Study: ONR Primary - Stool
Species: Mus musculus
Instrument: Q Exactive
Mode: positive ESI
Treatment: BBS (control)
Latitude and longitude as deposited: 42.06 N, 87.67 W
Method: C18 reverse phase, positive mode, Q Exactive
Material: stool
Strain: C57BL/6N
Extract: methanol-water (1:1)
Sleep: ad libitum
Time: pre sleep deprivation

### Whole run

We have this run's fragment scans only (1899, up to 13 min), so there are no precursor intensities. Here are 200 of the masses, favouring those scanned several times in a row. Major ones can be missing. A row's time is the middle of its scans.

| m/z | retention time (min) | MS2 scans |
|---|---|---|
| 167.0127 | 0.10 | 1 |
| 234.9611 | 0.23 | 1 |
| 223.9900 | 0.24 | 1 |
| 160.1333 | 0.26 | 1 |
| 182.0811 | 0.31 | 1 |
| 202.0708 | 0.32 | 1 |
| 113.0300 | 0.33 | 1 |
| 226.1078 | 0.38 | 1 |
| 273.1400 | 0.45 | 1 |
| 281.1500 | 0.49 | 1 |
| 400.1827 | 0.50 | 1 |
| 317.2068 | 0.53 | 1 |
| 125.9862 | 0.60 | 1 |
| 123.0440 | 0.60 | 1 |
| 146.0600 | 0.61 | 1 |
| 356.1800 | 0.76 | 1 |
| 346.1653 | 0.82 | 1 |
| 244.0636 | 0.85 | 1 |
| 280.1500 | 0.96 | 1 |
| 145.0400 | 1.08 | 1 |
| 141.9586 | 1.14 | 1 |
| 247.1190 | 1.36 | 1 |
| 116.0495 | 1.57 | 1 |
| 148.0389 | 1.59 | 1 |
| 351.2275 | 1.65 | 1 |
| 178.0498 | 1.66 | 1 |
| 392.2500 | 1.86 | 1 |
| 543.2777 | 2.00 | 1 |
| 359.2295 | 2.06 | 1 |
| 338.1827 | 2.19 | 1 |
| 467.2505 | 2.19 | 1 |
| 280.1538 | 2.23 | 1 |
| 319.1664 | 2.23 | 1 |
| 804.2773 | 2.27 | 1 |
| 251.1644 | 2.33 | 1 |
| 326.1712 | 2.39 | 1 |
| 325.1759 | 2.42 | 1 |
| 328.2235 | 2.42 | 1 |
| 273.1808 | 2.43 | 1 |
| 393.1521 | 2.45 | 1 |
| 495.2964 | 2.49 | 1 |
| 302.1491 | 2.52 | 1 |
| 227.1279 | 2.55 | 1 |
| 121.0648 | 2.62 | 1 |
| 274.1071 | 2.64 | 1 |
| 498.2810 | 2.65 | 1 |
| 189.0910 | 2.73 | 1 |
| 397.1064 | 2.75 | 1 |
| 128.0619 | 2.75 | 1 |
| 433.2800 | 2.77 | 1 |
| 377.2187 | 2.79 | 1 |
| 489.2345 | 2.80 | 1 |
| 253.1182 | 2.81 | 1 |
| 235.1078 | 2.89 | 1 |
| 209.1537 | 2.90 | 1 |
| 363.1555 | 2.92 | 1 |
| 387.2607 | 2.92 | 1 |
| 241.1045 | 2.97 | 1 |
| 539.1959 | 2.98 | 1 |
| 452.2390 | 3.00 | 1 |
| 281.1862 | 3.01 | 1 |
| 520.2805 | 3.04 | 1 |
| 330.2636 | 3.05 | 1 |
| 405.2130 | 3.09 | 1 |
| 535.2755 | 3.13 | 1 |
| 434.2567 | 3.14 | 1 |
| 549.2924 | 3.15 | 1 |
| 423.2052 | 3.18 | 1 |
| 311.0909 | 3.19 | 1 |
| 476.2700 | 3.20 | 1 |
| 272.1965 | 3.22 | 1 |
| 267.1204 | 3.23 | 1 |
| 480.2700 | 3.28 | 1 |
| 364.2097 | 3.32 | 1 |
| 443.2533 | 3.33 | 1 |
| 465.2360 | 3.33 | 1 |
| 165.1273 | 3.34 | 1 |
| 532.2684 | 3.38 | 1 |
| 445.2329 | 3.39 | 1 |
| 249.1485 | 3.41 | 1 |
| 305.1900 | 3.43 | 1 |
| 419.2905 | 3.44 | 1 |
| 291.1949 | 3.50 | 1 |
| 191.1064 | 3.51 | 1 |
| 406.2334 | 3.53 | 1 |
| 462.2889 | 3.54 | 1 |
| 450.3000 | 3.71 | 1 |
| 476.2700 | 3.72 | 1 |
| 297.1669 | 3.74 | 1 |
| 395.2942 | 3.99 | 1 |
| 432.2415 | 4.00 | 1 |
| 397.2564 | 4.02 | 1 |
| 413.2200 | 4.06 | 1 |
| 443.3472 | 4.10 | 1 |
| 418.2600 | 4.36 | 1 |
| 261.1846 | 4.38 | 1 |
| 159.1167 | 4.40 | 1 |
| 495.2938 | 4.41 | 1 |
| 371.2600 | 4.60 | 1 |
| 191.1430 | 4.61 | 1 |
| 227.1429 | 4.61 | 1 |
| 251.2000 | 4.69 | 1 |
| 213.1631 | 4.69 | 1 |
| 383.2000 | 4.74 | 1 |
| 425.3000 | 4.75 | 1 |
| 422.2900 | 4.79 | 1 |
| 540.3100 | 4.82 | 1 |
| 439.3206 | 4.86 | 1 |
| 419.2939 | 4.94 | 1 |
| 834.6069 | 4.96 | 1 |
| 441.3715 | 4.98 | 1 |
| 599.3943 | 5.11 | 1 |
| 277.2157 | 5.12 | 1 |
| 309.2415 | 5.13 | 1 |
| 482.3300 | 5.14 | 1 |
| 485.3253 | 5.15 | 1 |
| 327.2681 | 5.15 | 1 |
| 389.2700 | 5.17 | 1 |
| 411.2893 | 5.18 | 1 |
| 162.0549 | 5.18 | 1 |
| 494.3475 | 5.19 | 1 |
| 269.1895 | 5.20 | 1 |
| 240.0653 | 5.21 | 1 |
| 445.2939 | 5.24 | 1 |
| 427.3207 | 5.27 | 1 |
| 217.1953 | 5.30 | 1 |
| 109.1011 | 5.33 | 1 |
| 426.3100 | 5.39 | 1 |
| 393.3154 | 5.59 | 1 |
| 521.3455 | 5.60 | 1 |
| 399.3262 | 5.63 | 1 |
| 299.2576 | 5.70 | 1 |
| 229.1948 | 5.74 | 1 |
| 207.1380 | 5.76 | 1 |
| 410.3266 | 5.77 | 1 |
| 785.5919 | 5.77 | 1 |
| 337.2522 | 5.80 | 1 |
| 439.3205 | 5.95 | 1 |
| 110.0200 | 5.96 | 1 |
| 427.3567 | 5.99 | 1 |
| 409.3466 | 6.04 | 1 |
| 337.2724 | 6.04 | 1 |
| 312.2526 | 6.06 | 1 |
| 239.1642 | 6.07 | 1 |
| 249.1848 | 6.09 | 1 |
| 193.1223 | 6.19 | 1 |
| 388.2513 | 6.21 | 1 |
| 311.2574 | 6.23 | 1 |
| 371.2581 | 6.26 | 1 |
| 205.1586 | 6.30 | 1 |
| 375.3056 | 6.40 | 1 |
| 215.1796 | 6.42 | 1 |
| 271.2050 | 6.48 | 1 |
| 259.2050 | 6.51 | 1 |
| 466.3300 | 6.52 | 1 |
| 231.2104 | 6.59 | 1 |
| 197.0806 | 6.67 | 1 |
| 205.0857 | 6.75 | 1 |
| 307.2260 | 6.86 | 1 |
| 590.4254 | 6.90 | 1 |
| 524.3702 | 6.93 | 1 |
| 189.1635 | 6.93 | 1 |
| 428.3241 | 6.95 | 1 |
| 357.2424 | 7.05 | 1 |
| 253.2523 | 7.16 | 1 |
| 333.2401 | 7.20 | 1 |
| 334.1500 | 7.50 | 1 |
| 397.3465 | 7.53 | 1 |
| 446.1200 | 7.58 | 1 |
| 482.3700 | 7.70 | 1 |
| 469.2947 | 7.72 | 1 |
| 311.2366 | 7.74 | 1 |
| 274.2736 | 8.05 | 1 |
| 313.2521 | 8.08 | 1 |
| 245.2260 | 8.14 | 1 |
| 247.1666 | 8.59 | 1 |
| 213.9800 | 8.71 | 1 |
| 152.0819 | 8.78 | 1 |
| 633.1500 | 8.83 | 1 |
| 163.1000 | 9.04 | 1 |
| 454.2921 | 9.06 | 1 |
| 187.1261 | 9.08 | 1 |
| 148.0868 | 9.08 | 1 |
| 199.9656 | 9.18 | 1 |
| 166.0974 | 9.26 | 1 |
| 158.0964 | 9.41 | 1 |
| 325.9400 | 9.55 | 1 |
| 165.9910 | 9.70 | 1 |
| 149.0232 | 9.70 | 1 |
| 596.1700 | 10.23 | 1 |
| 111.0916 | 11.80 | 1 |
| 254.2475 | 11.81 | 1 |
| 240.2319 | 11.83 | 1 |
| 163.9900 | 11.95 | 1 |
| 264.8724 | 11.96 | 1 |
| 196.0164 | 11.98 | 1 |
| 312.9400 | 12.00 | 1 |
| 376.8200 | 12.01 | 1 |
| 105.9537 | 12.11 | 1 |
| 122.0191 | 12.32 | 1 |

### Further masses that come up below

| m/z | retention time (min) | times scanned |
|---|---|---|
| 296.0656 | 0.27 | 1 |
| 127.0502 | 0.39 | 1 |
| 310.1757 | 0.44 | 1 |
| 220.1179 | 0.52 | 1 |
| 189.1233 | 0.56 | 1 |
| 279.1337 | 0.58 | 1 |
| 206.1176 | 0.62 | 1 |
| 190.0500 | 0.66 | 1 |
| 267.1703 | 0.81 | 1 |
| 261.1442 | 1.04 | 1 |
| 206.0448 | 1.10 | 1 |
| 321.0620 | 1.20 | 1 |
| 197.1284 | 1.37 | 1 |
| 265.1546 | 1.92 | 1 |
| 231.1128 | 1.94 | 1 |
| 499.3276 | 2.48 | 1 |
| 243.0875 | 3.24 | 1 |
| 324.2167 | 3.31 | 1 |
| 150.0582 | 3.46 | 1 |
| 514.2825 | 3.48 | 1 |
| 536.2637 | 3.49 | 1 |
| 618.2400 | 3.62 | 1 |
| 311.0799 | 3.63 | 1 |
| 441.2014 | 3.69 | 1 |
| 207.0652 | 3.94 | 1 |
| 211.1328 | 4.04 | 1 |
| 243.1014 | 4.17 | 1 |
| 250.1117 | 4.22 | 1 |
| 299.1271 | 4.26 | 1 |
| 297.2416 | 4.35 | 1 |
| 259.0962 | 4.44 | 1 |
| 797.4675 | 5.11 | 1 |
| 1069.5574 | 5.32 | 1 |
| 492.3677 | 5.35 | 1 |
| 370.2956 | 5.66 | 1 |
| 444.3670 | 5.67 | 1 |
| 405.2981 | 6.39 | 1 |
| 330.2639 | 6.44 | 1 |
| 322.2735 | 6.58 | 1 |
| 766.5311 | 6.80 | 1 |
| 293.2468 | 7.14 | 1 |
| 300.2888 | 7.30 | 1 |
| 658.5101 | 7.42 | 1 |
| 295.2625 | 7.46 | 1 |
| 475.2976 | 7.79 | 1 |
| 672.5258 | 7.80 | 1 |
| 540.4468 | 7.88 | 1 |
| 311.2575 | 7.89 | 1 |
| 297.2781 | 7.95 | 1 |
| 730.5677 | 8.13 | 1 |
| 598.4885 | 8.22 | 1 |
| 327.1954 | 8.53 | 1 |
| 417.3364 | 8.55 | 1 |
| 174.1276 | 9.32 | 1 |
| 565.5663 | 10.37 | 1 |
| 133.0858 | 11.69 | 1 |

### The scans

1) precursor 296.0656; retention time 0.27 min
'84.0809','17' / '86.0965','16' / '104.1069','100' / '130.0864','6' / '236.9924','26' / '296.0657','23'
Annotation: Best structure, with high confidence: Glycero-3-phosphocholine, C[N+](C)(C)CCOP(=O)([O-])OCC(O)CO (C8H20NO6P, [M+K]+). Likely class: Glycerophospholipids.
Chance of each structure for C8H20NO6P [M+K]+: Glycero-3-phosphocholine, C[N+](C)(C)CCOP(=O)([O-])OCC(O)CO (94%); something else (6%)
Annotated peaks: 84.0809 C5H10N+; 86.0965 C5H12N+; 104.1069 C5H14NO+ choline; 130.0864 C6H12NO2+; 236.9924 C5H11KO6P+ (loss of C3H9N); 296.0657 C8H20KNO6P+ (precursor)

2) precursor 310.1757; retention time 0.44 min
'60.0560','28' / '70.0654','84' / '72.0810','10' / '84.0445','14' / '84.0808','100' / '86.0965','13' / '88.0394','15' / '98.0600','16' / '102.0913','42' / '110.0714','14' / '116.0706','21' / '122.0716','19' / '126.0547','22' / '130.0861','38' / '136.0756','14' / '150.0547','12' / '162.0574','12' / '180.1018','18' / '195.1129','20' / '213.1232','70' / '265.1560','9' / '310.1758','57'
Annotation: Likely Pro-Pro-Pro, O=C(O)C1CCCN1C(=O)C1CCCN1C(=O)C1CCCN1 or a close isomer (C15H23N3O4, [M+H]+). Likely class: Polypeptides.
Annotated peaks: 70.0654 C4H8N+; 72.0810 C4H10N+; 84.0445 C4H6NO+; 84.0808 C5H10N+; 86.0965 C5H12N+; 88.0394 C3H6NO2+; 98.0600 C5H8NO+; 102.0913 C5H12NO+; 110.0714 C5H8N3+; 116.0706 C5H10NO2+ (loss of C10H14N2O2); 122.0716 C6H8N3+ (loss of C9H16O4); 126.0547 C6H8NO2+ (loss of C9H16N2O2); 130.0861 C6H12NO2+ (loss of C9H12N2O2); 136.0756 C8H10NO+ (loss of C7H14N2O3); 150.0547 C8H8NO2+ (loss of C7H16N2O2); 180.1018 C10H14NO2+ (loss of C5H10N2O2); 195.1129 C10H15N2O2+ (loss of C5H9NO2); 213.1232 C10H17N2O3+ (loss of C5H7NO); 310.1758 C15H24N3O4+ (precursor)

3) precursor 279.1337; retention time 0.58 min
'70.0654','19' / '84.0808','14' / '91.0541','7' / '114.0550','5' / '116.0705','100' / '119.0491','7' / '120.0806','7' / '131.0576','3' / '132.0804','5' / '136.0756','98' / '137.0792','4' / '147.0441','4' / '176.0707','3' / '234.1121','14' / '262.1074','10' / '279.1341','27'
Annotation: Putatively tyrosyl-proline (C14H18N2O4, [M+H]+): NC(Cc1ccc(O)cc1)C(=O)N1CCCC1C(=O)O. Class: Organic acids and derivatives / Carboxylic acids and derivatives.
Annotated peaks: 70.0654 C4H8N+ pyrrolinium (proline/pyrrolidine immonium); 84.0808 C5H10N+ (loss of C9H9NO4); 91.0541 C7H7+ benzyl/tropylium; 114.0550 C5H8NO2+ (loss of C9H11NO2); 116.0705 C5H10NO2+ (loss of C9H9NO2); 119.0491 C8H7O+ (loss of C6H12N2O3); 120.0806 C8H10N+ phenylalanine immonium; 132.0804 C9H10N+ (loss of C5H9NO4); 136.0756 C8H10NO+ tyrosine immonium; 147.0441 C9H7O2+ (loss of C5H12N2O2); 176.0707 C10H10NO2+ (loss of C4H9NO2); 234.1121 C13H16NO3+ (loss of CH3NO); 262.1074 C14H16NO4+ (loss of NH3); 279.1341 C14H19N2O4+ (precursor)

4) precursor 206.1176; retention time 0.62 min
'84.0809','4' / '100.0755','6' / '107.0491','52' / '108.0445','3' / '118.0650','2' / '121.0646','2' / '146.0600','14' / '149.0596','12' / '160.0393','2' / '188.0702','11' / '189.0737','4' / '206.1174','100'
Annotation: Tentatively N-cyclopropyl-3-(4-hydroxyphenyl)propanamide, O=C(CCc1ccc(O)cc1)NC1CC1 (C12H15NO2, [M+H]+).
Chance of each structure for C12H15NO2 [M+H]+: N-cyclopropyl-3-(4-hydroxyphenyl)propanamide, O=C(CCc1ccc(O)cc1)NC1CC1 (53%); something else (47%)
Annotated peaks: 84.0809 C5H10N+ (loss of C7H6O2); 100.0755 C5H10NO+ (loss of C7H6O); 107.0491 C7H7O+ (loss of C5H9NO); 108.0445 C6H6NO+ (loss of C6H10O); 146.0600 C9H8NO+ (loss of C3H8O); 149.0596 C9H9O2+ (loss of C3H7N); 206.1174 C12H16NO2+ (precursor)

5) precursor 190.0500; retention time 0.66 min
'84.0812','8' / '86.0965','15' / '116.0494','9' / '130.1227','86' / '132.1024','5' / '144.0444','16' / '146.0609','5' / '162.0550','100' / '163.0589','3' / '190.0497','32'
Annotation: Tentatively Kynurenic acid, O=C(O)c1cc(=O)c2ccccc2[nH]1 (C10H7NO3, [M+H]+). Likely class: Quinolines and derivatives.
Chance of each structure for C10H7NO3 [M+H]+: Kynurenic acid, O=C(O)c1cc(=O)c2ccccc2[nH]1 (67%); 8-hydroxy-2-quinolinecarboxylic acid, O=C(O)c1ccc2cccc(O)c2n1 (5%); 3-Hydroxyquinoline-2-carboxylic acid, O=C(O)c1nc2ccccc2cc1O (3%); something else (25%)
Annotated peaks: 116.0494 C8H6N+ (loss of C2H2O3); 144.0444 C9H6NO+ (loss of CH2O2); 146.0609 C9H8NO+ (loss of CO2); 162.0550 C9H8NO2+ (loss of CO); 190.0497 C10H8NO3+ (precursor)

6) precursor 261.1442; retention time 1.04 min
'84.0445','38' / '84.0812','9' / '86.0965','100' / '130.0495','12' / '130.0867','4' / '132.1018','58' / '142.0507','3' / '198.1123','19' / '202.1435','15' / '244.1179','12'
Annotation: Neutral formula C11H20N2O5 ([M+H]+); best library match gamma-Glutamylleucine, SMILES CC(C)CC(N=C(O)CCC(N)C(=O)O)C(=O)O. No standard was run, so an isomer is possible. Belongs to Organic acids and derivatives > Carboxylic acids and derivatives.
Annotated peaks: 84.0445 C4H6NO+ (loss of C7H15NO4); 86.0965 C5H12N+ (loss of C6H9NO5); 130.0495 C5H8NO3+ (loss of C6H13NO2); 132.1018 C6H14NO2+ (loss of C5H7NO3); 142.0507 C6H8NO3+ (loss of C5H13NO2); 198.1123 C10H16NO3+ (loss of CH5NO2); 244.1179 C11H18NO5+ (loss of NH3)

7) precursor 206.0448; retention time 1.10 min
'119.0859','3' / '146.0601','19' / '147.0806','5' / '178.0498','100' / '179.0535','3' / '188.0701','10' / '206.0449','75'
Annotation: [M+H]+ of C10H7NO4, probably xanthurenic acid, O=C(O)c1cc(O)c2cccc(O)c2n1. Likely class: Quinolines and derivatives.
Chance of each structure for C10H7NO4 [M+H]+: xanthurenic acid, O=C(O)c1cc(O)c2cccc(O)c2n1 (73%); something else (27%)
Annotated peaks: 178.0498 C9H8NO3+ (loss of CO); 206.0449 C10H8NO4+ (precursor)

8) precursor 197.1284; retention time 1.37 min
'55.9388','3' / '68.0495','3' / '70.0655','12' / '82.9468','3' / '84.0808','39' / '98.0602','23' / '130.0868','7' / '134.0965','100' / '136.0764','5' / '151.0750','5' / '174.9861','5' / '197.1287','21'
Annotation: Tentatively alpha-Amino-1H-pyrrole-1-hexanoic acid, NC(CCCCn1cccc1)C(=O)O or a related isomer (C10H16N2O2, [M+H]+). Likely class: Carboxylic acids and derivatives.
Chance of each structure for C10H16N2O2 [M+H]+: alpha-Amino-1H-pyrrole-1-hexanoic acid, NC(CCCCn1cccc1)C(=O)O (40%); something else (60%)
Annotated peaks: 70.0655 C4H8N+ (loss of C6H9NO2); 84.0808 C5H10N+ (loss of C5H7NO2); 98.0602 C5H8NO+ (loss of C5H9NO); 130.0868 C6H12NO2+ (loss of C4H5N); 134.0965 C9H12N+ (loss of CH5NO2); 136.0764 C8H10NO+ (loss of C2H7NO); 151.0750 C9H11O2+ (loss of CH6N2); 197.1287 C10H17N2O2+ (precursor)

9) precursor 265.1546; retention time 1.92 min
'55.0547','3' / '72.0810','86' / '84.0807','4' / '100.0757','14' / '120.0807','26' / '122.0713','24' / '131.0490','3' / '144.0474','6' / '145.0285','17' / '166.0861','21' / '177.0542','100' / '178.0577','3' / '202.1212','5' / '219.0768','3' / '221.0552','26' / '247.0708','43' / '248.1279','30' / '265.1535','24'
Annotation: [M+H]+ of C14H20N2O3, probably Feruloylputrescine, COc1cc(C=CC(=O)NCCCCN)ccc1O. Likely class: Cinnamic acids and derivatives.
Chance of each structure for C14H20N2O3 [M+H]+: Feruloylputrescine, COc1cc(C=CC(=O)NCCCCN)ccc1O (89%); something else (11%)
Annotated peaks: 72.0810 C4H10N+ (loss of C10H11NO3); 100.0757 C5H10NO+ (loss of C9H11NO2); 120.0807 C8H10N+ (loss of C6H11NO3); 145.0285 C9H5O2+; 166.0861 C9H12NO2+ (loss of C5H9NO); 177.0542 C10H9O3+ feruloyl acylium; 248.1279 C14H18NO3+ (loss of NH3); 265.1535 C14H21N2O3+ (precursor)

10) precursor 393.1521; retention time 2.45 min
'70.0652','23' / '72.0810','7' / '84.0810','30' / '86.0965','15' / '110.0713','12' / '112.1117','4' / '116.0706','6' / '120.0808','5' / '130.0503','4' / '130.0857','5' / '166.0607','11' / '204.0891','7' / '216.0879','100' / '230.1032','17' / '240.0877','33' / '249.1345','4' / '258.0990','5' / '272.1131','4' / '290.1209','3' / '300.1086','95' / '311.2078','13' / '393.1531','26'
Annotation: Tentatively COC(=O)NC(C(=O)OC)C(O)Cc1c(C)nc2n(C)c3nc[nH]c3c(=O)n12 (C16H20N6O6, [M+H]+). Likely class: Carboxylic acids and derivatives.
Chance of each structure for C16H20N6O6 [M+H]+: COC(=O)NC(C(=O)OC)C(O)Cc1c(C)nc2n(C)c3nc[nH]c3c(=O)n12 (64%); something else (36%)
Annotated peaks: 70.0652 C4H8N+; 72.0810 C4H10N+; 84.0810 C5H10N+; 86.0965 C5H12N+; 110.0713 C5H8N3+; 112.1117 C7H14N+; 116.0706 C5H10NO2+; 120.0808 C8H10N+; 130.0857 C6H12NO2+; 166.0607 C7H8N3O2+; 216.0879 C10H10N5O+ (loss of C6H11NO5); 240.0877 C12H10N5O+ (loss of C4H11NO5); 258.0990 C12H12N5O2+ (loss of C4H9NO4); 300.1086 C14H14N5O3+ (loss of C2H7NO3); 393.1531 C16H21N6O6+ (precursor)

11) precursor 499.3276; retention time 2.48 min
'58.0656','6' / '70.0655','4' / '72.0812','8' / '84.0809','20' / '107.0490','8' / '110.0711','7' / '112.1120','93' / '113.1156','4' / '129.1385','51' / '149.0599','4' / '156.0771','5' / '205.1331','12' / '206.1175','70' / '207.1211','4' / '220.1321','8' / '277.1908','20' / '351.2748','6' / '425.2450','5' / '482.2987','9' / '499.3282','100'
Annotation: Tentatively O=C(CCc1ccccc1O)NCCCNCCCCNCCCNC(=O)CCc1ccccc1O or a related isomer (C28H42N4O4, [M+H]+). Likely class: Phenols.
Chance of each structure for C28H42N4O4 [M+H]+: O=C(CCc1ccccc1O)NCCCNCCCCNCCCNC(=O)CCc1ccccc1O (17%); NCCCNCCCCN(CCCNC(=O)CCc1ccc(O)cc1)C(=O)CCc1ccc(O)cc1 (in silico) (7%); O=C(CCc1ccc(O)cc1)NCCCNCCCCNCCCNC(=O)CCc1ccc(O)cc1 (4%); something else (72%)
Annotated peaks: 58.0656 C3H8N+; 70.0655 C4H8N+; 72.0812 C4H10N+; 84.0809 C5H10N+; 107.0490 C7H7O+; 110.0711 C5H8N3+; 112.1120 C7H14N+; 129.1385 C7H17N2+; 149.0599 C9H9O2+; 156.0771 C6H10N3O2+; 205.1331 C12H17N2O+; 206.1175 C12H16NO2+; 277.1908 C16H25N2O2+; 351.2748 C19H35N4O2+ (loss of C9H8O2); 425.2450 C25H33N2O4+ (loss of C3H10N2); 499.3282 C28H43N4O4+ (precursor)

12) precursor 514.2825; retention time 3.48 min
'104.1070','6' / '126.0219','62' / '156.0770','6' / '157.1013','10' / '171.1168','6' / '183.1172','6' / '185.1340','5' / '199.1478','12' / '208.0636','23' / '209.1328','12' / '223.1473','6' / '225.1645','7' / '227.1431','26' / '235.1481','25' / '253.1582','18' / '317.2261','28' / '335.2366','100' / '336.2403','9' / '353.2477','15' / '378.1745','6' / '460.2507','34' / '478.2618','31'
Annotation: Tentatively 7-oxo-taurodeoxycholate, CC(CCC(=O)NCCS(=O)(=O)O)C1CCC2C3C(=O)CC4CC(O)CCC4(C)C3CC(O)C12C (C26H43NO7S, [M+H]+). Likely class: Steroids and steroid derivatives.
Chance of each structure for C26H43NO7S [M+H]+: 7-oxo-taurodeoxycholate, CC(CCC(=O)NCCS(=O)(=O)O)C1CCC2C3C(=O)CC4CC(O)CCC4(C)C3CC(O)C12C (54%); something else (46%)
Annotated peaks: 104.1070 C5H14NO+; 126.0219 C2H8NO3S+; 157.1013 C12H13+; 171.1168 C13H15+; 183.1172 C14H15+; 199.1478 C15H19+; 208.0636 C7H14NO4S+; 209.1328 C16H17+; 223.1473 C17H19+; 225.1645 C17H21+; 227.1431 C16H19O+; 235.1481 C18H19+; 253.1582 C18H21O+; 317.2261 C24H29+; 335.2366 C24H31O+; 353.2477 C24H33O2+; 460.2507 C26H38NO4S+ (loss of 3 H2O); 478.2618 C26H40NO5S+ (loss of 2 H2O)

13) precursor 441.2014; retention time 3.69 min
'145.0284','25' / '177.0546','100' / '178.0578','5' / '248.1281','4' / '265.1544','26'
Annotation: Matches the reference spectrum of Diferuloyl putrescine. Formula C24H28N2O6, ion [M+H]+, structure COc1cc(C=CC(=O)NCCCCNC(=O)C=Cc2ccc(O)c(OC)c2)ccc1O. Stereochemistry is not determined. Compound class: Benzenoids / Phenols.
Annotated peaks: 145.0284 C9H5O2+; 177.0546 C10H9O3+ feruloyl acylium; 248.1281 C14H18NO3+ (loss of C10H11NO3); 265.1544 C14H21N2O3+ (loss of C10H8O3)

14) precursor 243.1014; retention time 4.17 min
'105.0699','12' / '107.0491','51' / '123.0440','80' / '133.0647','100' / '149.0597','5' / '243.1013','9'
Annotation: Neutral formula C15H14O3 ([M+H]+); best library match Equol, SMILES Oc1ccc(C2COc3cc(O)ccc3C2)cc1. Compound class: Phenylpropanoids and polyketides / Isoflavonoids.
Annotated peaks: 105.0699 C8H9+ (loss of C7H6O3); 107.0491 C7H7O+ hydroxybenzyl; 123.0440 C7H7O2+ (loss of C8H8O); 133.0647 C9H9O+ (loss of C6H6O2); 149.0597 C9H9O2+ (loss of C6H6O); 243.1013 C15H15O3+ (precursor)

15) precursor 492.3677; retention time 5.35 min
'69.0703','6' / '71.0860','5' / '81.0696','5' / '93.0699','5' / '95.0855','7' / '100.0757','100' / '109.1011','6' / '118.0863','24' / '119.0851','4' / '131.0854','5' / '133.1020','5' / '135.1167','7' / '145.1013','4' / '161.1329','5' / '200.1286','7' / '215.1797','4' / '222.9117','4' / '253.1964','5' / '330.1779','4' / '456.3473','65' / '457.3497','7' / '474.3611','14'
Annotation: Likely Val-DCA, CC(C)C(NC(=O)CCC(C)C1CCC2C3CCC4CC(O)CCC4(C)C3CC(O)C12C)C(=O)O or a close isomer (C29H49NO5, [M+H]+). Likely class: Steroids and steroid derivatives.
Annotated peaks: 69.0703 C5H9+; 71.0860 C5H11+; 81.0696 C6H9+; 93.0699 C7H9+; 95.0855 C7H11+; 100.0757 C5H10NO+; 109.1011 C8H13+; 118.0863 C5H12NO2+; 119.0851 C9H11+; 131.0854 C10H11+; 133.1020 C10H13+; 135.1167 C10H15+; 145.1013 C11H13+; 161.1329 C12H17+; 200.1286 C10H18NO3+; 215.1797 C16H23+; 456.3473 C29H46NO3+ (loss of 2 H2O)

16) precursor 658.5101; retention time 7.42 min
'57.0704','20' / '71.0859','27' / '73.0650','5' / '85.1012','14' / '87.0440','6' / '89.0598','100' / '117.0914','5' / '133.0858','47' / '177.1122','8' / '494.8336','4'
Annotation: Tentatively C13-Alcohol-10-ethoxylate, CCCCCCCCCCCCCOCCOCCOCCOCCOCCOCCOCCOCCOCCOCCO or a related isomer (C33H68O11, [M+NH4]+). Likely class: Organooxygen compounds.
Chance of each structure for C33H68O11 [M+NH4]+: C13-Alcohol-10-ethoxylate, CCCCCCCCCCCCCOCCOCCOCCOCCOCCOCCOCCOCCOCCOCCO (38%); CC(C)CCCCCCCCCCOCCOCCOCCOCCOCCOCCOCCOCCOCCOCCO (4%); something else (58%)
Annotated peaks: 57.0704 C4H9+; 71.0859 C5H11+; 73.0650 C4H9O+; 85.1012 C6H13+; 87.0440 C4H7O2+; 89.0598 C4H9O2+; 117.0914 C6H13O2+; 133.0858 C6H13O3+; 177.1122 C8H17O4+

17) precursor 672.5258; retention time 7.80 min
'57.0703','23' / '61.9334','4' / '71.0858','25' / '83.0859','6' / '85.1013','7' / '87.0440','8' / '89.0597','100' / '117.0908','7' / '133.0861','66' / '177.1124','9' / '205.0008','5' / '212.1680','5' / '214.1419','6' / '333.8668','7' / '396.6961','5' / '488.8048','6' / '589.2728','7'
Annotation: Tentatively CCCCCCCCCCCCCCOCCOCCOCCOCCOCCOCCOCCOCCOCCOCCO or a related isomer (C34H70O11, [M+NH4]+). Likely class: Organooxygen compounds.
Annotated peaks: 57.0703 C4H9+; 71.0858 C5H11+; 83.0859 C6H11+; 85.1013 C6H13+; 87.0440 C4H7O2+; 89.0597 C4H9O2+; 117.0908 C6H13O2+; 133.0861 C6H13O3+; 177.1124 C8H17O4+

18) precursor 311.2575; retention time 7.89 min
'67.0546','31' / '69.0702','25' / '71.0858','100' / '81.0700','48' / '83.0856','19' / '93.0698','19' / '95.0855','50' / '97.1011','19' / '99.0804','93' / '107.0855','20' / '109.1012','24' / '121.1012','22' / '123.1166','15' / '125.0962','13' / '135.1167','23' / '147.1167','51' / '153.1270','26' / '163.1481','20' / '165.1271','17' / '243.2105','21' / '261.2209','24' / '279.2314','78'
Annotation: Tentatively the lipid FA 18:2;O methyl ester (C19H34O3, [M+H]+).
Annotated peaks: 67.0546 C5H7+; 69.0702 C5H9+; 71.0858 C5H11+; 81.0700 C6H9+; 83.0856 C6H11+; 93.0698 C7H9+; 95.0855 C7H11+; 97.1011 C7H13+; 99.0804 C6H11O+; 107.0855 C8H11+; 109.1012 C8H13+; 121.1012 C9H13+ (loss of C10H22O3); 123.1166 C9H15+ (loss of C10H20O3); 125.0962 C8H13O+ (loss of C11H22O2); 135.1167 C10H15+ (loss of C9H20O3); 147.1167 C11H15+; 153.1270 C10H17O+ (loss of C9H18O2); 163.1481 C12H19+ (loss of C7H16O3); 165.1271 C11H17O+ (loss of C8H18O2); 243.2105 C18H27+; 261.2209 C18H29O+; 279.2314 C18H31O2+ (loss of CH4O)

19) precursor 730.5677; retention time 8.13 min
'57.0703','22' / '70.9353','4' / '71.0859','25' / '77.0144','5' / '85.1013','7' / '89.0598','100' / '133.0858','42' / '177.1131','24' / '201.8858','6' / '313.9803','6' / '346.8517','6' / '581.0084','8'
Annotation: Tentatively CCCCCCCCCCCCCCCOCCOCCOCCOCCOCCOCCOCCOCCOCCOCCOCCO or a related isomer (C37H76O12, [M+NH4]+). Likely class: Organooxygen compounds.
Annotated peaks: 57.0703 C4H9+; 71.0859 C5H11+; 85.1013 C6H13+; 89.0598 C4H9O2+; 133.0858 C6H13O3+; 177.1131 C8H17O4+

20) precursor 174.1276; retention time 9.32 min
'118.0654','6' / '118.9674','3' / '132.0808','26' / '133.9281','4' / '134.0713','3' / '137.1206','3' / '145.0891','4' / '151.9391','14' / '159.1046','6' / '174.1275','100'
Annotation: Tentatively 2,2,4-Trimethyl-1,2-dihydroquinoline, CC1=CC(C)(C)Nc2ccccc21 (C12H15N, [M+H]+).
Chance of each structure for C12H15N [M+H]+: 2,2,4-Trimethyl-1,2-dihydroquinoline, CC1=CC(C)(C)Nc2ccccc21 (53%); something else (47%)
Annotated peaks: 118.0654 C8H8N+ (loss of C4H8); 132.0808 C9H10N+ (loss of C3H6); 145.0891 C10H11N+•; 159.1046 C11H13N+•; 174.1275 C12H16N+ (precursor)

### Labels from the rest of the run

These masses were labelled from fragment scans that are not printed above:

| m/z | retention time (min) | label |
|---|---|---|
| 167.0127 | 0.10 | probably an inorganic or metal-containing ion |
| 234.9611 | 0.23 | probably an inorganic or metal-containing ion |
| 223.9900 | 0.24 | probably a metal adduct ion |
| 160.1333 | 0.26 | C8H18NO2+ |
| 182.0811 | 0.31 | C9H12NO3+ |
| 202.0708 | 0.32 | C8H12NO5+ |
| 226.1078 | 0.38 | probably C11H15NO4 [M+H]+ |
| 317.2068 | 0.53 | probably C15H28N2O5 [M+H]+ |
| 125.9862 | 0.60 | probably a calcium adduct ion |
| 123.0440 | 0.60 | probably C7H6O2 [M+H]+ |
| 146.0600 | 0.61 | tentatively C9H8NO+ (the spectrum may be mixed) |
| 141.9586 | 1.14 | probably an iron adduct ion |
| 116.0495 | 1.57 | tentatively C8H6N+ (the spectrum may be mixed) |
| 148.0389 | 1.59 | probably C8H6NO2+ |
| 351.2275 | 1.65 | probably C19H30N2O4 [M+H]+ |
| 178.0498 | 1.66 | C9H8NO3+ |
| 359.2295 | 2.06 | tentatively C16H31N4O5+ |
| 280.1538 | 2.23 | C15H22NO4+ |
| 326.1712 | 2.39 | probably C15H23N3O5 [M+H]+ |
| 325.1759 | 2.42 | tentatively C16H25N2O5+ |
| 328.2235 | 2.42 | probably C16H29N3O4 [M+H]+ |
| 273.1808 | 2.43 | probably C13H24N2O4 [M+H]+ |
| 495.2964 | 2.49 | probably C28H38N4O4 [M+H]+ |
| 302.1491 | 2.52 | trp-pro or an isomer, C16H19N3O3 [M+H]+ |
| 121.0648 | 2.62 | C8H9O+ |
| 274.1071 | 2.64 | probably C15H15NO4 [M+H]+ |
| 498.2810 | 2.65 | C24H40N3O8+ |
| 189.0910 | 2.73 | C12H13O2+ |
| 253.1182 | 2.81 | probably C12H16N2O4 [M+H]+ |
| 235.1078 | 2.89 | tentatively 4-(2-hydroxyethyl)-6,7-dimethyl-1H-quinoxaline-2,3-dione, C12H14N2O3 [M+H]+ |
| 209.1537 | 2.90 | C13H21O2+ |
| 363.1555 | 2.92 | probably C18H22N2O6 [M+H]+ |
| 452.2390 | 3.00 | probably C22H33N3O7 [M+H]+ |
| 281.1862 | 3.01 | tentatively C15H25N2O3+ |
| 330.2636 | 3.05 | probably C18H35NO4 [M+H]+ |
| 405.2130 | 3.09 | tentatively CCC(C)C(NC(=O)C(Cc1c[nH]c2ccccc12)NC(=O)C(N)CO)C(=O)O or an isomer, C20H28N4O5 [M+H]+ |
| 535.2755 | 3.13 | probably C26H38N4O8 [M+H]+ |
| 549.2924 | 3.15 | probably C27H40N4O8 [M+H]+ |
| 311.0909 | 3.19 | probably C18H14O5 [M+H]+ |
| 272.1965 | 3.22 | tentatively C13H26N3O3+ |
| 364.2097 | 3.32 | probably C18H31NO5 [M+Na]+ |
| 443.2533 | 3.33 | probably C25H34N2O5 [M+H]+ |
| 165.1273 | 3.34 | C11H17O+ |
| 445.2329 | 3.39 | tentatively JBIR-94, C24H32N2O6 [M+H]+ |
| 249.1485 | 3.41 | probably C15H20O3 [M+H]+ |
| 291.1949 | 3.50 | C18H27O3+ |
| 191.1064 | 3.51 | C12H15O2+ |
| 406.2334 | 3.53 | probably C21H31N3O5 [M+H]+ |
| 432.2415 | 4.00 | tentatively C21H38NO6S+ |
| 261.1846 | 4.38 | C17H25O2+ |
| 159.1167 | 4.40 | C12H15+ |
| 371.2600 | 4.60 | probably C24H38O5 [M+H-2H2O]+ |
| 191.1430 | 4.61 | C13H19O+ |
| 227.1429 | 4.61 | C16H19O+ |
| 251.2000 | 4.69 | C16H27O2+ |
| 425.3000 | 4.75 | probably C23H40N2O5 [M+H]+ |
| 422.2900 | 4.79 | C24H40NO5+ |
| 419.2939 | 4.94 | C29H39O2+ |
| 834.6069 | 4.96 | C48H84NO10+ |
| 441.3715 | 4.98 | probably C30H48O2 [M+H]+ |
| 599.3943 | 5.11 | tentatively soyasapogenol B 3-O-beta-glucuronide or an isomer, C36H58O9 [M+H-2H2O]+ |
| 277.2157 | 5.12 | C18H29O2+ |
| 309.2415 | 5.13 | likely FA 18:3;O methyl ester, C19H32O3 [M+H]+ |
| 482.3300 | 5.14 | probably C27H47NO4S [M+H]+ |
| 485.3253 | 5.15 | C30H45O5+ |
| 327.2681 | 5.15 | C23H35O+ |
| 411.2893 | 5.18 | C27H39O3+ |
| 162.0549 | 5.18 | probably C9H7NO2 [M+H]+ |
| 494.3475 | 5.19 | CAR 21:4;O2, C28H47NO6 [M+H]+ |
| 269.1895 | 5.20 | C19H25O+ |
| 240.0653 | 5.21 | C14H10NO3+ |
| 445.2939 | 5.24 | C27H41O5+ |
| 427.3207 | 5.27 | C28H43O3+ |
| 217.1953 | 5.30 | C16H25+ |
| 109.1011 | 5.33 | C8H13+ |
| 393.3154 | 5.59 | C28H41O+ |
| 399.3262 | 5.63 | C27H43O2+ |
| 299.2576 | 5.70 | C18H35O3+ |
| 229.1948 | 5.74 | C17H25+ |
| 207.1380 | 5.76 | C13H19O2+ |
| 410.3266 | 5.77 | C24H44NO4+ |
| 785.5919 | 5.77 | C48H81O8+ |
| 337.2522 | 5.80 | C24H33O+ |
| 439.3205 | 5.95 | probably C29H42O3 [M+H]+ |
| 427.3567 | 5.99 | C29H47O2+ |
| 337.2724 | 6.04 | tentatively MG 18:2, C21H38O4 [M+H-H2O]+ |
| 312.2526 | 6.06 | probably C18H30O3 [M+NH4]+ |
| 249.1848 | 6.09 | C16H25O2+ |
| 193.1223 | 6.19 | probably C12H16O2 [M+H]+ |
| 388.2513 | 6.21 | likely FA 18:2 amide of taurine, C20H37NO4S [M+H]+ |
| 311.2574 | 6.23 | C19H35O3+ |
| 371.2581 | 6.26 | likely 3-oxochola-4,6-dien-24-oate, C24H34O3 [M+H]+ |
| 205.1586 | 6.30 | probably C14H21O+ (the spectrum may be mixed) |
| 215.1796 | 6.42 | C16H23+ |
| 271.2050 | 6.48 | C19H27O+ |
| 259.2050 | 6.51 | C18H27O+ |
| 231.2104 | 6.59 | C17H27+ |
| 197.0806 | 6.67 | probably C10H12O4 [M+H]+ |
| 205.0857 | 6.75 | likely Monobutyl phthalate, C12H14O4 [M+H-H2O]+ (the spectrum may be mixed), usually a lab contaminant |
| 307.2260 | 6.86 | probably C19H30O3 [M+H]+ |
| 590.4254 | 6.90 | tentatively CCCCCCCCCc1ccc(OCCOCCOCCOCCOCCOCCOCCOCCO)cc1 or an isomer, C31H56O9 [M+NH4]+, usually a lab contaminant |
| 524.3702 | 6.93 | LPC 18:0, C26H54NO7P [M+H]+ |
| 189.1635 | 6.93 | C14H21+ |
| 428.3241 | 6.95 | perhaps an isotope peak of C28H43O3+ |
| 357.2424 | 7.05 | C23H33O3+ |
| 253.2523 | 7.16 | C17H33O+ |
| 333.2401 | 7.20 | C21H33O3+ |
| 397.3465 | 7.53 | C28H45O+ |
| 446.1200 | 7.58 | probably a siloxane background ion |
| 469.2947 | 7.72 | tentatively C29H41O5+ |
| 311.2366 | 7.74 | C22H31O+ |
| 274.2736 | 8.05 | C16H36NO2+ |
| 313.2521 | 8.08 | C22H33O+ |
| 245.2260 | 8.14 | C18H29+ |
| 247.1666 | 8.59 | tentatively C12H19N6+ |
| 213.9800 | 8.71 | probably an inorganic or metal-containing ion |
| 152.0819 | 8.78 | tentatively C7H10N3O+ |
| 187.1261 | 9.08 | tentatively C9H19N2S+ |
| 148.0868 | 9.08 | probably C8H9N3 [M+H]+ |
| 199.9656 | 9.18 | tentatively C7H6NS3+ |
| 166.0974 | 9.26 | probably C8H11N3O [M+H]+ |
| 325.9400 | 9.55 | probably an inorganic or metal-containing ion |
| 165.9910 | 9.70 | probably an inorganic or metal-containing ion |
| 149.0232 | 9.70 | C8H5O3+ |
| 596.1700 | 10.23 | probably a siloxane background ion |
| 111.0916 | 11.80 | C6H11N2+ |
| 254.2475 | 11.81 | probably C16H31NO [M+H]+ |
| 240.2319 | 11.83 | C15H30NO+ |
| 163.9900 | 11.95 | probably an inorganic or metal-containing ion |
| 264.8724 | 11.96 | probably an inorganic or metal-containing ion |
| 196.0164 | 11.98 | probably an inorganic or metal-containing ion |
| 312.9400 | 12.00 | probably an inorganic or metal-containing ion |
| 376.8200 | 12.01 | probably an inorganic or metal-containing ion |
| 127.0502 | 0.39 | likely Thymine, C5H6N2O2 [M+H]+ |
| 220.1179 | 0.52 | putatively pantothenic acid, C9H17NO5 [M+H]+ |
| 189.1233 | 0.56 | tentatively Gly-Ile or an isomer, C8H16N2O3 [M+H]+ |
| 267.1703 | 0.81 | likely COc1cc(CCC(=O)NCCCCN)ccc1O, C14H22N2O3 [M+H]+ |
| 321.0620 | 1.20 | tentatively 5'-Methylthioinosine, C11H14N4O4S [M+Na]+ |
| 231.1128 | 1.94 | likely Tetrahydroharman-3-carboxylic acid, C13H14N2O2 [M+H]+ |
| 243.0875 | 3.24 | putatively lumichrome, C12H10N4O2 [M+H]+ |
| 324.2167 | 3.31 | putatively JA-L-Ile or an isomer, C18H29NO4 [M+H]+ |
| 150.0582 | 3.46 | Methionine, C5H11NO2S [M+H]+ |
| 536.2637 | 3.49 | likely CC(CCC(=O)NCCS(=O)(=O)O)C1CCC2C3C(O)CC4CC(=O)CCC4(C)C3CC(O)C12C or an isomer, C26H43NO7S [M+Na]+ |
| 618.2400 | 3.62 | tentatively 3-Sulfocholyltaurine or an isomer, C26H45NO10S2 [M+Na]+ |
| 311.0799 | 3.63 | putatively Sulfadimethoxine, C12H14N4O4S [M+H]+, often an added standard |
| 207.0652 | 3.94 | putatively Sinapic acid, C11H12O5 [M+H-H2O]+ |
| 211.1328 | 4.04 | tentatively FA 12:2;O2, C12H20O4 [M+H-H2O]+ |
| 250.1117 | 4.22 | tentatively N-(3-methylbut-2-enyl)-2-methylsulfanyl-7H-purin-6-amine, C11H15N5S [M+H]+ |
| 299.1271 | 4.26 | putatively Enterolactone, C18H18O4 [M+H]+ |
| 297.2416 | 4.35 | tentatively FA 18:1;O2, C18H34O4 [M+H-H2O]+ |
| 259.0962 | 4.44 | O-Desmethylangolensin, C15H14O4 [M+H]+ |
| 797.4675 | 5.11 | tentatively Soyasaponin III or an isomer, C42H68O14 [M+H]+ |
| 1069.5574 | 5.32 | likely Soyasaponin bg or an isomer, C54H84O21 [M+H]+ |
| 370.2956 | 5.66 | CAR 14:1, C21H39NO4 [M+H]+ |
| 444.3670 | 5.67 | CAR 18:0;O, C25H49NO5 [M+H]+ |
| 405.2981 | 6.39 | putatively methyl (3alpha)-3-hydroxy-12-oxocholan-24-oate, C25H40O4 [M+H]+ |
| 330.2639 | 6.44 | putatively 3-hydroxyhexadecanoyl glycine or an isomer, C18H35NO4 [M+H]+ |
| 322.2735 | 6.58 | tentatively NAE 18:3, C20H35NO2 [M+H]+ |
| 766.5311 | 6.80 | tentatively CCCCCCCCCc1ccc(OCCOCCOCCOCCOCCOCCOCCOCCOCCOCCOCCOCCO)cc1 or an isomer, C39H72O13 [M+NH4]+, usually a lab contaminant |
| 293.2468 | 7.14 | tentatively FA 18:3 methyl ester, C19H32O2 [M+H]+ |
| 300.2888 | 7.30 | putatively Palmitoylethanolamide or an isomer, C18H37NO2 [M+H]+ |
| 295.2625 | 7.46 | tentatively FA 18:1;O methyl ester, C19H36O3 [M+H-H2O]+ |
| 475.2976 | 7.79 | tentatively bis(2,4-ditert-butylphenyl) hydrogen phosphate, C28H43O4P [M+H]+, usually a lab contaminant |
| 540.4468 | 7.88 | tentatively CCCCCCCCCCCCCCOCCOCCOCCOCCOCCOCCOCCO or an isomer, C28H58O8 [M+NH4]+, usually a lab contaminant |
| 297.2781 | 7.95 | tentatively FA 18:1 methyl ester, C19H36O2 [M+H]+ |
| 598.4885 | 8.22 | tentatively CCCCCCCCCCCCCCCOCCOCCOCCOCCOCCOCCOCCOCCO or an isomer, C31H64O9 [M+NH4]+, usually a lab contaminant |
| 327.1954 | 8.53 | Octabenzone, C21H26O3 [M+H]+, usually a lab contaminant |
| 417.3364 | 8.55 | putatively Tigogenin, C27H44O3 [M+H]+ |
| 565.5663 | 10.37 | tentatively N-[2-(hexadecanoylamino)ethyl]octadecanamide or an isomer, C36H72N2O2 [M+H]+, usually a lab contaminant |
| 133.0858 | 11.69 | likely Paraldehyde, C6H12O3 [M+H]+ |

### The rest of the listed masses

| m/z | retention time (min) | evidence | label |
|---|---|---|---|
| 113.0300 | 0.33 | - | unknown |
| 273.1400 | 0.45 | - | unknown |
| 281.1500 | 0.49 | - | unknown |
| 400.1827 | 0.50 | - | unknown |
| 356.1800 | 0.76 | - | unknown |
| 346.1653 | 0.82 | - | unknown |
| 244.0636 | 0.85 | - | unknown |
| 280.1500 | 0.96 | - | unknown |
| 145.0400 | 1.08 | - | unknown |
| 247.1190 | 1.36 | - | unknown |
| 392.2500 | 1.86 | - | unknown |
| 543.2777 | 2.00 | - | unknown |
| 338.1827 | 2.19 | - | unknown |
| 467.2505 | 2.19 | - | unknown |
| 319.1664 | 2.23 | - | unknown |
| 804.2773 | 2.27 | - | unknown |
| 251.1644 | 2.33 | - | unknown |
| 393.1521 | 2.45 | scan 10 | tentatively COC(=O)NC(C(=O)OC)C(O)Cc1c(C)nc2n(C)c3nc[nH]c3c(=O)n12, C16H20N6O6 [M+H]+ |
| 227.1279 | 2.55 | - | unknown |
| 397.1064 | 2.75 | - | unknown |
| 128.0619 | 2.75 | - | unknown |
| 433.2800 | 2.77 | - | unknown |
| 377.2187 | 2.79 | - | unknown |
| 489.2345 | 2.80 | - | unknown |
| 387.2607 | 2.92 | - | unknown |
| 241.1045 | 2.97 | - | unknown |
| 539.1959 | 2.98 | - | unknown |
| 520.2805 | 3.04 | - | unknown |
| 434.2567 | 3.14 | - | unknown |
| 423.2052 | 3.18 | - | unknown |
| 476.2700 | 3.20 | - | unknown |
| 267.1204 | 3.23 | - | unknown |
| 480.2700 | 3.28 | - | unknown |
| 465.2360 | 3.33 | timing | probably [M+Na]+ of the molecule that gives 443.2533 (C25H34N2O5) |
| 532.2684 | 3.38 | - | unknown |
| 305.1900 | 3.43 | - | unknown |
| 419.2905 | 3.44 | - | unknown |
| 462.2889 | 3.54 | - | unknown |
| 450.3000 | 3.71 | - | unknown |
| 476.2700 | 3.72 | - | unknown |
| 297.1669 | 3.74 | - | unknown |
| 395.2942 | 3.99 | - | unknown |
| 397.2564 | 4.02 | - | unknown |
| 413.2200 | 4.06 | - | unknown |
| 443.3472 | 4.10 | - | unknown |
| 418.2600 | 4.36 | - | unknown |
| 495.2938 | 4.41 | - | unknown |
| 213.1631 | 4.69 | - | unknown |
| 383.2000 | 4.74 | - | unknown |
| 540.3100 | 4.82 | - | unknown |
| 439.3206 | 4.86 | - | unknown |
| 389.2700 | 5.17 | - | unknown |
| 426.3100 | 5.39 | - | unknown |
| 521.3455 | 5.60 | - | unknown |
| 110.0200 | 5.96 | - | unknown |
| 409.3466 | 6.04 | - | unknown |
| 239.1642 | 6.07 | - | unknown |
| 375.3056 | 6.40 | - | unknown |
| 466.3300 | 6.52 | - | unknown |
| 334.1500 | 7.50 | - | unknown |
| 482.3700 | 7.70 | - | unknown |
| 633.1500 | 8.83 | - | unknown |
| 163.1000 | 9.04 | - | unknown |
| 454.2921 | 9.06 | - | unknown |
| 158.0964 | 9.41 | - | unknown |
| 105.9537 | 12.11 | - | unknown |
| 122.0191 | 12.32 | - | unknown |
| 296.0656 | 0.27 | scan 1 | Glycero-3-phosphocholine, C8H20NO6P [M+K]+ |
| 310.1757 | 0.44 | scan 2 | likely Pro-Pro-Pro or an isomer, C15H23N3O4 [M+H]+ |
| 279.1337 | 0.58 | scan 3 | putatively tyrosyl-proline, C14H18N2O4 [M+H]+ |
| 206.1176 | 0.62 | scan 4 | tentatively N-cyclopropyl-3-(4-hydroxyphenyl)propanamide, C12H15NO2 [M+H]+ |
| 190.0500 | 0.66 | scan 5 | tentatively Kynurenic acid, C10H7NO3 [M+H]+ |
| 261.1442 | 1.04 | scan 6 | putatively gamma-Glutamylleucine or an isomer, C11H20N2O5 [M+H]+ |
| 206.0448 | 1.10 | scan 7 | likely xanthurenic acid, C10H7NO4 [M+H]+ |
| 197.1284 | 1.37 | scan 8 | tentatively alpha-Amino-1H-pyrrole-1-hexanoic acid or an isomer, C10H16N2O2 [M+H]+ |
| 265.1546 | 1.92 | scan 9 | likely Feruloylputrescine, C14H20N2O3 [M+H]+ |
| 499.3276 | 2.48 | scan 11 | tentatively O=C(CCc1ccccc1O)NCCCNCCCCNCCCNC(=O)CCc1ccccc1O or an isomer, C28H42N4O4 [M+H]+ |
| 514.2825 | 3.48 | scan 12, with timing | tentatively 7-oxo-taurodeoxycholate, C26H43NO7S [M+H]+, though it may just be [M+H]+ of the molecule that gives 536.2637 (C26H43NO7S) |
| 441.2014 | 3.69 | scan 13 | putatively Diferuloyl putrescine, C24H28N2O6 [M+H]+ |
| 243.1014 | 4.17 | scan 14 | putatively Equol, C15H14O3 [M+H]+ |
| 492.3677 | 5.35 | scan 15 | likely Val-DCA or an isomer, C29H49NO5 [M+H]+ |
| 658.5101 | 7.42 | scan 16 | tentatively C13-Alcohol-10-ethoxylate or an isomer, C33H68O11 [M+NH4]+, usually a lab contaminant |
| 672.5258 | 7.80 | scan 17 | tentatively CCCCCCCCCCCCCCOCCOCCOCCOCCOCCOCCOCCOCCOCCOCCO or an isomer, C34H70O11 [M+NH4]+, usually a lab contaminant |
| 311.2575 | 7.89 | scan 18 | tentatively FA 18:2;O methyl ester, C19H34O3 [M+H]+ |
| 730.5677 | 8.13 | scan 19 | tentatively CCCCCCCCCCCCCCCOCCOCCOCCOCCOCCOCCOCCOCCOCCOCCOCCO or an isomer, C37H76O12 [M+NH4]+, usually a lab contaminant |
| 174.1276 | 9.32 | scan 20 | tentatively 2,2,4-Trimethyl-1,2-dihydroquinoline, C12H15N [M+H]+, usually a lab contaminant |

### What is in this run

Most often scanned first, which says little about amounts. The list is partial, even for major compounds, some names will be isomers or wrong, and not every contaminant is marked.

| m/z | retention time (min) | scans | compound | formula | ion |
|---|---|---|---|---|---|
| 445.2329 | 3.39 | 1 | tentatively JBIR-94 | C24H32N2O6 | [M+H]+ |
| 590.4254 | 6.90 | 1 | tentatively CCCCCCCCCc1ccc(OCCOCCOCCOCCOCCOCCOCCOCCO)cc1 or an isomer, usually a lab contaminant | C31H56O9 | [M+NH4]+ |
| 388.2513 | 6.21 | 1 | likely FA 18:2 amide of taurine | C20H37NO4S | [M+H]+ |
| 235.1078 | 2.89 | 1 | tentatively 4-(2-hydroxyethyl)-6,7-dimethyl-1H-quinoxaline-2,3-dione | C12H14N2O3 | [M+H]+ |
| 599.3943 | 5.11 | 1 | tentatively soyasapogenol B 3-O-beta-glucuronide or an isomer | C36H58O9 | [M+H-2H2O]+ |
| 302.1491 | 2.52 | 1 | trp-pro or an isomer | C16H19N3O3 | [M+H]+ |
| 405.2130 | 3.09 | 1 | tentatively CCC(C)C(NC(=O)C(Cc1c[nH]c2ccccc12)NC(=O)C(N)CO)C(=O)O or an isomer | C20H28N4O5 | [M+H]+ |
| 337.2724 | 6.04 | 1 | tentatively MG 18:2 | C21H38O4 | [M+H-H2O]+ |
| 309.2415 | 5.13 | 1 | likely FA 18:3;O methyl ester | C19H32O3 | [M+H]+ |
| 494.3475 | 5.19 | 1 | CAR 21:4;O2 | C28H47NO6 | [M+H]+ |
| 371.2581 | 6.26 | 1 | likely 3-oxochola-4,6-dien-24-oate | C24H34O3 | [M+H]+ |
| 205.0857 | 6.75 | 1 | likely Monobutyl phthalate (the spectrum may be mixed), usually a lab contaminant | C12H14O4 | [M+H-H2O]+ |
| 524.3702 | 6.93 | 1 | LPC 18:0 | C26H54NO7P | [M+H]+ |
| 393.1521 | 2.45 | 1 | tentatively COC(=O)NC(C(=O)OC)C(O)Cc1c(C)nc2n(C)c3nc[nH]c3c(=O)n12 | C16H20N6O6 | [M+H]+ |
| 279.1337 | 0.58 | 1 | putatively tyrosyl-proline | C14H18N2O4 | [M+H]+ |
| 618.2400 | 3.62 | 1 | tentatively 3-Sulfocholyltaurine or an isomer | C26H45NO10S2 | [M+Na]+ |
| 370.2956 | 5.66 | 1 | CAR 14:1 | C21H39NO4 | [M+H]+ |
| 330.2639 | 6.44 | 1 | putatively 3-hydroxyhexadecanoyl glycine or an isomer | C18H35NO4 | [M+H]+ |
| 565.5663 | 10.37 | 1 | tentatively N-[2-(hexadecanoylamino)ethyl]octadecanamide or an isomer, usually a lab contaminant | C36H72N2O2 | [M+H]+ |
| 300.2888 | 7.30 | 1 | putatively Palmitoylethanolamide or an isomer | C18H37NO2 | [M+H]+ |
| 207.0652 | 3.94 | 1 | putatively Sinapic acid | C11H12O5 | [M+H-H2O]+ |
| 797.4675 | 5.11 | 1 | tentatively Soyasaponin III or an isomer | C42H68O14 | [M+H]+ |
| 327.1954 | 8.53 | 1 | Octabenzone, usually a lab contaminant | C21H26O3 | [M+H]+ |
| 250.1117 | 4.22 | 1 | tentatively N-(3-methylbut-2-enyl)-2-methylsulfanyl-7H-purin-6-amine | C11H15N5S | [M+H]+ |
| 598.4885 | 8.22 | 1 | tentatively CCCCCCCCCCCCCCCOCCOCCOCCOCCOCCOCCOCCOCCO or an isomer, usually a lab contaminant | C31H64O9 | [M+NH4]+ |
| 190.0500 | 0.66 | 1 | tentatively Kynurenic acid | C10H7NO3 | [M+H]+ |
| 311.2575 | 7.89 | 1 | tentatively FA 18:2;O methyl ester | C19H34O3 | [M+H]+ |
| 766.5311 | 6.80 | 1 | tentatively CCCCCCCCCc1ccc(OCCOCCOCCOCCOCCOCCOCCOCCOCCOCCOCCOCCO)cc1 or an isomer, usually a lab contaminant | C39H72O13 | [M+NH4]+ |
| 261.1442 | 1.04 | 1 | putatively gamma-Glutamylleucine or an isomer | C11H20N2O5 | [M+H]+ |
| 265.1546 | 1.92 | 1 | likely Feruloylputrescine | C14H20N2O3 | [M+H]+ |
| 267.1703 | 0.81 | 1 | likely COc1cc(CCC(=O)NCCCCN)ccc1O | C14H22N2O3 | [M+H]+ |
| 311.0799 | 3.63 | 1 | putatively Sulfadimethoxine, often an added standard | C12H14N4O4S | [M+H]+ |
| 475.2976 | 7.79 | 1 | tentatively bis(2,4-ditert-butylphenyl) hydrogen phosphate, usually a lab contaminant | C28H43O4P | [M+H]+ |
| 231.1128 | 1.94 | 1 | likely Tetrahydroharman-3-carboxylic acid | C13H14N2O2 | [M+H]+ |
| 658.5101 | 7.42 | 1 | tentatively C13-Alcohol-10-ethoxylate or an isomer, usually a lab contaminant | C33H68O11 | [M+NH4]+ |
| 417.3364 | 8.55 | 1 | putatively Tigogenin | C27H44O3 | [M+H]+ |
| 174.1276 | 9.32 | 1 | tentatively 2,2,4-Trimethyl-1,2-dihydroquinoline, usually a lab contaminant | C12H15N | [M+H]+ |
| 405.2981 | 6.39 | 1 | putatively methyl (3alpha)-3-hydroxy-12-oxocholan-24-oate | C25H40O4 | [M+H]+ |
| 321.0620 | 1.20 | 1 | tentatively 5'-Methylthioinosine | C11H14N4O4S | [M+Na]+ |
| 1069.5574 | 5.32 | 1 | likely Soyasaponin bg or an isomer | C54H84O21 | [M+H]+ |
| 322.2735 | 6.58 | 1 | tentatively NAE 18:3 | C20H35NO2 | [M+H]+ |
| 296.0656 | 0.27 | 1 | Glycero-3-phosphocholine | C8H20NO6P | [M+K]+ |
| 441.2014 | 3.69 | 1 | putatively Diferuloyl putrescine | C24H28N2O6 | [M+H]+ |
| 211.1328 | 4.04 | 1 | tentatively FA 12:2;O2 | C12H20O4 | [M+H-H2O]+ |
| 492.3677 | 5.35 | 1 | likely Val-DCA or an isomer | C29H49NO5 | [M+H]+ |
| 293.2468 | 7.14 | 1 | tentatively FA 18:3 methyl ester | C19H32O2 | [M+H]+ |
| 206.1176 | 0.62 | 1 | tentatively N-cyclopropyl-3-(4-hydroxyphenyl)propanamide | C12H15NO2 | [M+H]+ |
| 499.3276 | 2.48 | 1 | tentatively O=C(CCc1ccccc1O)NCCCNCCCCNCCCNC(=O)CCc1ccccc1O or an isomer | C28H42N4O4 | [M+H]+ |
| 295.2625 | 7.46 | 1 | tentatively FA 18:1;O methyl ester | C19H36O3 | [M+H-H2O]+ |
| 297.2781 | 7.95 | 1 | tentatively FA 18:1 methyl ester | C19H36O2 | [M+H]+ |
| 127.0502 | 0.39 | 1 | likely Thymine | C5H6N2O2 | [M+H]+ |
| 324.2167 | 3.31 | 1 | putatively JA-L-Ile or an isomer | C18H29NO4 | [M+H]+ |
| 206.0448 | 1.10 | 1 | likely xanthurenic acid | C10H7NO4 | [M+H]+ |
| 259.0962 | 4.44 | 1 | O-Desmethylangolensin | C15H14O4 | [M+H]+ |
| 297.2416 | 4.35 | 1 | tentatively FA 18:1;O2 | C18H34O4 | [M+H-H2O]+ |
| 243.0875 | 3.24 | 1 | putatively lumichrome | C12H10N4O2 | [M+H]+ |
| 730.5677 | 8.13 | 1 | tentatively CCCCCCCCCCCCCCCOCCOCCOCCOCCOCCOCCOCCOCCOCCOCCOCCO or an isomer, usually a lab contaminant | C37H76O12 | [M+NH4]+ |
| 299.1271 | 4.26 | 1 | putatively Enterolactone | C18H18O4 | [M+H]+ |
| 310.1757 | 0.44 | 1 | likely Pro-Pro-Pro or an isomer | C15H23N3O4 | [M+H]+ |
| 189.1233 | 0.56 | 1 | tentatively Gly-Ile or an isomer | C8H16N2O3 | [M+H]+ |
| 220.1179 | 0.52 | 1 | putatively pantothenic acid | C9H17NO5 | [M+H]+ |
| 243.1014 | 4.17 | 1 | putatively Equol | C15H14O3 | [M+H]+ |
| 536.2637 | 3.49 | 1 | likely CC(CCC(=O)NCCS(=O)(=O)O)C1CCC2C3C(O)CC4CC(=O)CCC4(C)C3CC(O)C12C or an isomer | C26H43NO7S | [M+Na]+ |
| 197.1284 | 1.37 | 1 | tentatively alpha-Amino-1H-pyrrole-1-hexanoic acid or an isomer | C10H16N2O2 | [M+H]+ |
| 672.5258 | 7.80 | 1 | tentatively CCCCCCCCCCCCCCOCCOCCOCCOCCOCCOCCOCCOCCOCCOCCO or an isomer, usually a lab contaminant | C34H70O11 | [M+NH4]+ |
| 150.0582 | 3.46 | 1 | Methionine | C5H11NO2S | [M+H]+ |
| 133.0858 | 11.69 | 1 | likely Paraldehyde | C6H12O3 | [M+H]+ |
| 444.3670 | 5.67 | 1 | CAR 18:0;O | C25H49NO5 | [M+H]+ |
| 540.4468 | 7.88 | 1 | tentatively CCCCCCCCCCCCCCOCCOCCOCCOCCOCCOCCOCCO or an isomer, usually a lab contaminant | C28H58O8 | [M+NH4]+ |